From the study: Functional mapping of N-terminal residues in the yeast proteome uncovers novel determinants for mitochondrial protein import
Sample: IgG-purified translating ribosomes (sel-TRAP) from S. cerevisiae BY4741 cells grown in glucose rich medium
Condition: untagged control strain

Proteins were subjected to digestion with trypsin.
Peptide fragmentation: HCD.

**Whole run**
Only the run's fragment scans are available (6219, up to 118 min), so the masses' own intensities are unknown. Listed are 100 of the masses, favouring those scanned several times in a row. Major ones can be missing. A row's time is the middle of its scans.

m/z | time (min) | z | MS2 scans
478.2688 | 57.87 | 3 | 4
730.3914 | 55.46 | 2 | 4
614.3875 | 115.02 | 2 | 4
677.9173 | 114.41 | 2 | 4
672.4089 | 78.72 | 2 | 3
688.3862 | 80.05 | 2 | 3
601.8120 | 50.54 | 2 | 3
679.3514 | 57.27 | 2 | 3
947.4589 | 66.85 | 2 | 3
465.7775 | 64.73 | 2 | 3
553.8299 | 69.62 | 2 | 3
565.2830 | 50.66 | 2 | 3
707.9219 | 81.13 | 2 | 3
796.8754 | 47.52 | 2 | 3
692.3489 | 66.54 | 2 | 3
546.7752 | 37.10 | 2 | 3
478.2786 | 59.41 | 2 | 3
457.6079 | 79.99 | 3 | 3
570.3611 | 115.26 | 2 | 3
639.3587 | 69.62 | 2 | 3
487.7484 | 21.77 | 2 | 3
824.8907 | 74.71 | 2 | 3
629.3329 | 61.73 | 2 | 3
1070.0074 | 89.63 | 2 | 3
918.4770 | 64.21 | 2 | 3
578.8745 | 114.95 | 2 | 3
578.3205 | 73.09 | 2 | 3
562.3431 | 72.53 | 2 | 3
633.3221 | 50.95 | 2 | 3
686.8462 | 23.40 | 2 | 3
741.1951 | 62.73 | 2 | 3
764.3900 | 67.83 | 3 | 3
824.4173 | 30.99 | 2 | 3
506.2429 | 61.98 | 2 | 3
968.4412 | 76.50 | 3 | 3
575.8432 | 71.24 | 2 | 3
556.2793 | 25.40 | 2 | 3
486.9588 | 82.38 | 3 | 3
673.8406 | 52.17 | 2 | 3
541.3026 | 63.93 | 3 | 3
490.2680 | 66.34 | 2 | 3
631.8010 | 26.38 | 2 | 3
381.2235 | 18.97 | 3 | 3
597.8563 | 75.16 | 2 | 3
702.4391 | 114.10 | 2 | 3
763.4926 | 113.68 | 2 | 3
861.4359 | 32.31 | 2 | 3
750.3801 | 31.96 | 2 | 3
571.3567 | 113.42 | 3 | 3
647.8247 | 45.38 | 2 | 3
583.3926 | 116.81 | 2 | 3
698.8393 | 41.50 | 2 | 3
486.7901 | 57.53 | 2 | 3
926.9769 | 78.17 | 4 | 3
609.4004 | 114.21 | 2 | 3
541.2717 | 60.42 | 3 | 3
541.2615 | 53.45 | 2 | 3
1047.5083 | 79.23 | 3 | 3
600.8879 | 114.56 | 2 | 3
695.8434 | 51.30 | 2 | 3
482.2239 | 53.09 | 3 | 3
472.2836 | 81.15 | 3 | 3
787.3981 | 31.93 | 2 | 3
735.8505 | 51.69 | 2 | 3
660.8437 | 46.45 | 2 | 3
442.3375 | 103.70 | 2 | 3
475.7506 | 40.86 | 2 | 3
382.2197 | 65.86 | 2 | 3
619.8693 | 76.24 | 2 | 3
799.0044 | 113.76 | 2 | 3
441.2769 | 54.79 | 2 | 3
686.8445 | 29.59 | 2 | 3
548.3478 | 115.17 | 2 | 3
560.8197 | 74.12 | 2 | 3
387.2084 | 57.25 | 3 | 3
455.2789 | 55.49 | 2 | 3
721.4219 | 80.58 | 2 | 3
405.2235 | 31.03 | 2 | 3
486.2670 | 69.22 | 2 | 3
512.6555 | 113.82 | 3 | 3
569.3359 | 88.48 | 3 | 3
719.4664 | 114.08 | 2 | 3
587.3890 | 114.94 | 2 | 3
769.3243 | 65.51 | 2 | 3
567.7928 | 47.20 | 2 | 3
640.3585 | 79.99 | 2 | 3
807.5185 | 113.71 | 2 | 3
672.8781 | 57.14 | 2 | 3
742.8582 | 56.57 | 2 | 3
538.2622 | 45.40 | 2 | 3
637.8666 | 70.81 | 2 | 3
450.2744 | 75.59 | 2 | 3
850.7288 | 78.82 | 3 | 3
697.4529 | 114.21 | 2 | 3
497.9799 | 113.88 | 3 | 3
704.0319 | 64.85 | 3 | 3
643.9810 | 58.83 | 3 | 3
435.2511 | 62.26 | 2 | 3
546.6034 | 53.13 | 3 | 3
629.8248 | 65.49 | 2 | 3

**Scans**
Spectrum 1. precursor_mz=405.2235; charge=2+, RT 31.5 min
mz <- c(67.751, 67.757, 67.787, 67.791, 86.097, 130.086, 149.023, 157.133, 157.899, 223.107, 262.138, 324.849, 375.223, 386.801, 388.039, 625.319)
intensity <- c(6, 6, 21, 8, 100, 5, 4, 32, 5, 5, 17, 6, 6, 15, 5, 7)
Interpreted peaks:
262.138  y2 +DK
375.223  y3 +L
625.319  y5 +SY
130.086  y1-NH3
157.133  a2
86.097  imm L/I
Proposed peptide: LASYLDK
P(correct): 90%
Also possible: -
Source protein: Keratin, type I cytoskeletal 9 (KRT9, P35527, Homo sapiens) (or a close relative), a common contaminant

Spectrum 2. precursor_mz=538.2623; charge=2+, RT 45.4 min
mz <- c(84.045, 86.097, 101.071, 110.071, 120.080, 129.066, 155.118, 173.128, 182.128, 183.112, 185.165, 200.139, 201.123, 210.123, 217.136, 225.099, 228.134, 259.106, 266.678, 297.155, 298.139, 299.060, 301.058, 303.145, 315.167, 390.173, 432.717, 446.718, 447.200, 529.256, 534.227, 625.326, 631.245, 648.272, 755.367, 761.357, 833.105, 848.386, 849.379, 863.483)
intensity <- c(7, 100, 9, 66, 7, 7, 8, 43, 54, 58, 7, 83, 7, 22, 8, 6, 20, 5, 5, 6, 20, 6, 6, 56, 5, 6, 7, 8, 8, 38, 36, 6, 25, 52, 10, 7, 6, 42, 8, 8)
Interpreted peaks:
761.357  y6
848.386  y7 +S
228.134  b2 +QV
315.167  b3 +S
210.123  b2-H2O
297.155  b3-H2O
298.139  b3-NH3
101.071  a1
200.139  a2
529.256  precursor-H2O²⁺
84.045  imm Q-NH3
110.071  imm H
Proposed peptide: QVSAYQHDK
P(correct): 85%
Also possible: -
Source protein: Peroxisomal acyl-coenzyme A thioester hydrolase 1 (TES1, P41903)

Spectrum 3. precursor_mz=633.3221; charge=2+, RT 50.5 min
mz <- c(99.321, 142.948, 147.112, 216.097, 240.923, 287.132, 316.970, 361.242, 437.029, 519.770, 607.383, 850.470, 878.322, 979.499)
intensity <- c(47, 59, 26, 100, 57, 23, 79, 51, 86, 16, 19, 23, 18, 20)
Interpreted peaks:
147.112  y1 +K
361.242  y3 +TI
607.383  y5 +FV
850.470  y7 +NE
979.499  y8 +E
216.097  b2 +TN
287.132  b3 +A
Proposed peptide: TNAENEFVTIK
P(correct): 99%
Also possible: -
Source protein: Keratin, type II cytoskeletal 1 (KRT1, P04264, Homo sapiens) (or a close relative), a common contaminant

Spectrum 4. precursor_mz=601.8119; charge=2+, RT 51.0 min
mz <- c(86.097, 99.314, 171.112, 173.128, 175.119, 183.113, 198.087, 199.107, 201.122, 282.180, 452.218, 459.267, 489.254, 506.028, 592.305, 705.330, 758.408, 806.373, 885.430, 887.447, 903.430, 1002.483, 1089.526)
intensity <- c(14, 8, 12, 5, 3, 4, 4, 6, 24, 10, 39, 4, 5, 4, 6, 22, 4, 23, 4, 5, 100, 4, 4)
Interpreted peaks:
175.119  y1 +R
489.254  y3 +WQ
705.330  y5 +SE
806.373  y6 +T
903.430  y7 +P
452.218  y7²⁺
1002.483  y8 +V
1089.526  y9 +S
201.122  b2 +LS
885.430  y7-H2O
183.113  b2-H2O
282.180  b3-H2O
173.128  a2
171.112  internal-PT-CO
199.107  internal-PT
86.097  imm L/I
Proposed peptide: LSVPTSEWQR
P(correct): 99%
Also possible: -

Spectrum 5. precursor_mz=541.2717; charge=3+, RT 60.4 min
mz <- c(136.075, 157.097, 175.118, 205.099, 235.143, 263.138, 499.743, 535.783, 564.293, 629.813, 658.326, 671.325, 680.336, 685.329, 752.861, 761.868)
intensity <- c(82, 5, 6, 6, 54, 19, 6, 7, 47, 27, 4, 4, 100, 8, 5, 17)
Interpreted peaks:
175.118  y1 +R
535.783  y9²⁺
564.293  y10²⁺ +G
629.813  y11²⁺ +M
680.336  y12²⁺ +T
761.868  y13²⁺ +Y
263.138  b2 +VY
671.325  y12-H2O²⁺
752.861  y13-H2O²⁺
235.143  a2
136.075  imm Y
Proposed peptide: VYTMGPPREELSSR
P(correct): 90%
Also possible: -

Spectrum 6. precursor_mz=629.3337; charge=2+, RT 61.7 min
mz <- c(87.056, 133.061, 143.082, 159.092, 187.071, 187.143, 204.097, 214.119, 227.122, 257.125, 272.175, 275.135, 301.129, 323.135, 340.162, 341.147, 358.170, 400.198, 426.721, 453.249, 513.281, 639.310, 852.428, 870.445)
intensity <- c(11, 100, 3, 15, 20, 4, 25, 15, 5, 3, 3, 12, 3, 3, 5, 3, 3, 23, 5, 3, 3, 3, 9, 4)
Interpreted peaks:
133.061  y1 +N
204.097  y2 +A
275.135  y3 +A
214.119  b2 +VN
400.198  b3 +W
513.281  b4 +I
870.445  b7 +QQT
187.071  y2-NH3
257.125  y3-H2O
852.428  b7-H2O
143.082  internal-AA
301.129  internal-NW
340.162  internal-QQT-H2O
358.170  internal-QQT
87.056  imm N
159.092  imm W
Proposed peptide: VNWIQQTIAAN
P(correct): 99%
Also possible: -
Source protein: Trypsin (P00761, Sus scrofa), a common contaminant

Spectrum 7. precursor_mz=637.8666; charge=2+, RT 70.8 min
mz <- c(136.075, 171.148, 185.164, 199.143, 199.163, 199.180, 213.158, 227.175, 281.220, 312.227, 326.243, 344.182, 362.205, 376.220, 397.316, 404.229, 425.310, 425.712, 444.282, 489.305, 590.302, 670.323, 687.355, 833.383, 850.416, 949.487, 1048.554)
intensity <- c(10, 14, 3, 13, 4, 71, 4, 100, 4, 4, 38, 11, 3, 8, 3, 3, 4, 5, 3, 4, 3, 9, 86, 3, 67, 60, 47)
Interpreted peaks:
590.302  y4
687.355  y5 +P
344.182  y5²⁺
850.416  y6 +Y
425.712  y6²⁺
949.487  y7 +V
1048.554  y8 +V
227.175  b2 +LL
326.243  b3 +V
425.310  b4 +V
670.323  y5-NH3
833.383  y6-NH3
199.180  a2
397.316  a4
171.148  internal-VV-CO
185.164  internal-LV-CO
199.143  internal-VV
213.158  internal-LV
312.227  internal-LVV
362.205  internal-VVY
136.075  imm Y
Proposed peptide: LLVVYPWTQR
P(correct): 99%
Also possible: -
Source protein: Hemoglobin fetal subunit beta (P02081, Bos taurus) (or a close relative), a common contaminant

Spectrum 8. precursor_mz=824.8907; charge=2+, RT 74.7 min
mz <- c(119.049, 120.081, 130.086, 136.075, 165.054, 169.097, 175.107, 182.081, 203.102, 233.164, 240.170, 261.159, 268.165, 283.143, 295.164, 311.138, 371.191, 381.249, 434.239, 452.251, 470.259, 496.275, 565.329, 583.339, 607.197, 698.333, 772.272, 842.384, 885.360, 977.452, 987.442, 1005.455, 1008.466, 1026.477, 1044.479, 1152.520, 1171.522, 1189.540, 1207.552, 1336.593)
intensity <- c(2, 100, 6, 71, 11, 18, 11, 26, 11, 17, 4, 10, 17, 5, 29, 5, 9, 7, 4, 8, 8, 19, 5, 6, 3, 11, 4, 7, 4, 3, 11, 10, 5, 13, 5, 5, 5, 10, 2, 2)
Interpreted peaks:
182.081  y1 +Y
295.164  y2 +L
203.102  b2 +TT
371.191  b4 +PA
470.259  b5 +V
583.339  b6 +L
1044.479  b11
1207.552  b12 +Y
452.251  b5-H2O
565.329  b6-H2O
1026.477  b11-H2O
1189.540  b12-H2O
1336.593  b13-H2O
175.107  a2
169.097  internal-PA
233.164  internal-FL-CO
261.159  internal-FL
268.165  internal-PAV
283.143  internal-YF-CO
311.138  internal-YF
381.249  internal-PAVL
496.275  internal-PAVLD
120.081  imm F
136.075  imm Y
Proposed peptide: TTPAVLDSDGSYFLY
P(correct): 99%
Also possible: -

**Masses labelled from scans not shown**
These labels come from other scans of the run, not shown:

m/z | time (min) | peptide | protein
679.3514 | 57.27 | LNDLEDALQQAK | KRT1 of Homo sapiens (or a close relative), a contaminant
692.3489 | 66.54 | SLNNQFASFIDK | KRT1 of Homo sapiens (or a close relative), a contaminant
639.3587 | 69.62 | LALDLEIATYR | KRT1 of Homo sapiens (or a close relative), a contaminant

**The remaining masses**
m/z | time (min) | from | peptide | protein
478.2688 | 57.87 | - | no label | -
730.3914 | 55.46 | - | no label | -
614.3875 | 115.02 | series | probably an ethoxylated polymer, in a series with steps of C2H4O | -
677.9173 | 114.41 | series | probably an ethoxylated polymer, in a series with steps of C2H4O | -
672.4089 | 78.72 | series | probably an ethoxylated polymer, in a series with steps of C2H4O | -
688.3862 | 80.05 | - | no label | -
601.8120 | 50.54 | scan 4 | LSVPTSEWQR | -
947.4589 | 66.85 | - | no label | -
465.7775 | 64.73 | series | probably an ethoxylated polymer, in a series with steps of C2H4O | -
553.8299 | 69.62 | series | probably an ethoxylated polymer, in a series with steps of C2H4O | -
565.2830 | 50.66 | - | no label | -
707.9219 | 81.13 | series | probably an ethoxylated polymer, in a series with steps of C2H4O | -
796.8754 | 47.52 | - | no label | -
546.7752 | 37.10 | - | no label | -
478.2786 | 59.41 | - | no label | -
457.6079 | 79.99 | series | probably an ethoxylated polymer, in a series with steps of C2H4O | -
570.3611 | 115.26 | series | probably an ethoxylated polymer, in a series with steps of C2H4O | -
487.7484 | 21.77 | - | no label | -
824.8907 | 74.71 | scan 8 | TTPAVLDSDGSYFLY | -
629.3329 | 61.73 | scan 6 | VNWIQQTIAAN | Trypsin (P00761) of Sus scrofa, a contaminant
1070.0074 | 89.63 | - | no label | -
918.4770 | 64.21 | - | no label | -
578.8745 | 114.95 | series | probably an ethoxylated polymer, in a series with steps of C2H4O | -
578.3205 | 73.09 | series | probably an ethoxylated polymer, in a series with steps of C2H4O | -
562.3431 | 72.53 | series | probably an ethoxylated polymer, in a series with steps of C2H4O | -
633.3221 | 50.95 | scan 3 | TNAENEFVTIK | KRT1 of Homo sapiens (or a close relative), a contaminant
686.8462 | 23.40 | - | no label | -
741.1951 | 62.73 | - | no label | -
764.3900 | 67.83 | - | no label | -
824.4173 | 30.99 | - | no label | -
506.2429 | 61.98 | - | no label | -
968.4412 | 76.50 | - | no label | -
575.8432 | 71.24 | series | probably an ethoxylated polymer, in a series with steps of C2H4O | -
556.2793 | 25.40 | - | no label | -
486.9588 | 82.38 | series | probably an ethoxylated polymer, in a series with steps of C2H4O | -
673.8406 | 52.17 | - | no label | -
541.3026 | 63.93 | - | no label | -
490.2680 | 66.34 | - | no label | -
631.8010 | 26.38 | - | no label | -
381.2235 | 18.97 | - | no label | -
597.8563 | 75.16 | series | probably an ethoxylated polymer, in a series with steps of C2H4O | -
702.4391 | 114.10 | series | probably an ethoxylated polymer, in a series with steps of C2H4O | -
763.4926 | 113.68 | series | probably an ethoxylated polymer, in a series with steps of C2H4O | -
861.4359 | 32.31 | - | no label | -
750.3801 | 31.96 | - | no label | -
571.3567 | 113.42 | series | probably an ethoxylated polymer, in a series with steps of C2H4O | -
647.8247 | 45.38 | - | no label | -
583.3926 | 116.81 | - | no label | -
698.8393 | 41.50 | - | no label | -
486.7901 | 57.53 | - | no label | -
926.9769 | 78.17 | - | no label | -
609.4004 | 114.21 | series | probably an ethoxylated polymer, in a series with steps of C2H4O | -
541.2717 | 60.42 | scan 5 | VYTMGPPREELSSR | -
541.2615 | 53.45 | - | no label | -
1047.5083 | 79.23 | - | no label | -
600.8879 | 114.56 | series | probably an ethoxylated polymer, in a series with steps of C2H4O | -
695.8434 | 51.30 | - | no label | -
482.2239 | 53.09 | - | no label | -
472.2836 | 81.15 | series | probably an ethoxylated polymer, in a series with steps of C2H4O | -
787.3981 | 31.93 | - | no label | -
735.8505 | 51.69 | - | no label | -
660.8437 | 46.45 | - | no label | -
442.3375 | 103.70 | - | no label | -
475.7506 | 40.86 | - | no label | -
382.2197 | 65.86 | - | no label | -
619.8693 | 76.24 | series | probably an ethoxylated polymer, in a series with steps of C2H4O | -
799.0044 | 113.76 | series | probably an ethoxylated polymer, in a series with steps of C2H4O | -
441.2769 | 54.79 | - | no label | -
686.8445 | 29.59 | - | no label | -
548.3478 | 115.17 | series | probably an ethoxylated polymer, in a series with steps of C2H4O | -
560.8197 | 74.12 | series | probably an ethoxylated polymer, in a series with steps of C2H4O | -
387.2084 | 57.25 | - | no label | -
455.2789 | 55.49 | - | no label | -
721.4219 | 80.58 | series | probably an ethoxylated polymer, in a series with steps of C2H4O | -
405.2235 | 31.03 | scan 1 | LASYLDK | KRT9 of Homo sapiens (or a close relative), a contaminant
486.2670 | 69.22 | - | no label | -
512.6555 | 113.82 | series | probably an ethoxylated polymer, in a series with steps of C2H4O | -
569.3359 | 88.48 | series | probably an ethoxylated polymer, in a series with steps of C2H4O | -
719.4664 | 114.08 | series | probably an ethoxylated polymer, in a series with steps of C2H4O | -
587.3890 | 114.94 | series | probably an ethoxylated polymer, in a series with steps of C2H4O | -
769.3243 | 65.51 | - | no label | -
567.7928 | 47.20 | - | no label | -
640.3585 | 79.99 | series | probably an ethoxylated polymer, in a series with steps of C2H4O | -
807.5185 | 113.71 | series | probably an ethoxylated polymer, in a series with steps of C2H4O | -
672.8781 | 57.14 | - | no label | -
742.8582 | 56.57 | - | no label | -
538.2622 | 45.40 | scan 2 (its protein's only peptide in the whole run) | QVSAYQHDK | TES1 (rests on one peptide)
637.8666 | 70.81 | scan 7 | LLVVYPWTQR | Hemoglobin fetal subunit beta (P02081) of Bos taurus (or a close relative), a contaminant
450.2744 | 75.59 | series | probably an ethoxylated polymer, in a series with steps of C2H4O | -
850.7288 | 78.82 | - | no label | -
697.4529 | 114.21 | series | probably an ethoxylated polymer, in a series with steps of C2H4O | -
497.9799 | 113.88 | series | probably an ethoxylated polymer, in a series with steps of C2H4O | -
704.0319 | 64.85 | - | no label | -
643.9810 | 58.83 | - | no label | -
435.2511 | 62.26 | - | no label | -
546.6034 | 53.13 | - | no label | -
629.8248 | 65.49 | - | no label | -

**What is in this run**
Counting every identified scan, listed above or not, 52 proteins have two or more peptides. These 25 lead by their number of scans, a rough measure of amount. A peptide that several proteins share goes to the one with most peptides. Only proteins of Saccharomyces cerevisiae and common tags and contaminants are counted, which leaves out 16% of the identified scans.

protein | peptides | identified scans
Trypsin (P00761, Sus scrofa), a common contaminant | 8 | 66
Nuclear localization sequence-binding protein (NSR1, P27476) | 12 | 44
Keratin, type II cytoskeletal 1 (KRT1, P04264, Homo sapiens), a common contaminant | 11 | 34
Keratin, type I cytoskeletal 10 (KRT10, P13645, Homo sapiens), a common contaminant | 5 | 21
Elongation factor 1-alpha (TEF1, P02994) | 6 | 19
Single-stranded DNA-binding protein RIM1, mitochondrial (RIM1, P32445) | 3 | 13
Nucleolar protein 58 (NOP58, Q12499) | 8 | 12
Large ribosomal subunit protein uL30A (RPL7A, P05737) | 7 | 12
Large ribosomal subunit protein uL10 (RPP0, P05317) | 6 | 12
Large ribosomal subunit protein uL15 (RPL28, P02406) | 5 | 12
Small ribosomal subunit protein uS5 (RPS2, P25443) | 4 | 11
Small ribosomal subunit protein RACK1 (ASC1, P38011) | 5 | 10
Large ribosomal subunit protein P2B (RPP2B, P02400) | 4 | 10
Small ribosomal subunit protein eS26A (RPS26A, P39938) (or a close relative) | 2 | 10
Large ribosomal subunit protein uL4A (RPL4A, P10664) | 5 | 9
Large ribosomal subunit protein eL15A (RPL15A, P05748) | 4 | 9
13 kDa ribonucleoprotein-associated protein (SNU13, P39990) | 3 | 9
Large ribosomal subunit protein uL13A (RPL16A, P26784) | 3 | 9
Small ribosomal subunit protein eS8A (RPS8A, P0CX39) | 3 | 9
Small ribosomal subunit protein uS19 (RPS15, Q01855) | 2 | 9
Phosphoglycerate mutase 1 (GPM1, P00950) | 5 | 8
Nucleolar protein 56 (NOP56, Q12460) | 4 | 7
Large ribosomal subunit protein eL19A (RPL19A, P0CX82) | 4 | 7
Small ribosomal subunit protein eS17B (RPS17B, P14127) (or a close relative) | 3 | 7
Small ribosomal subunit protein eS6A (RPS6A, P0CX37) | 3 | 7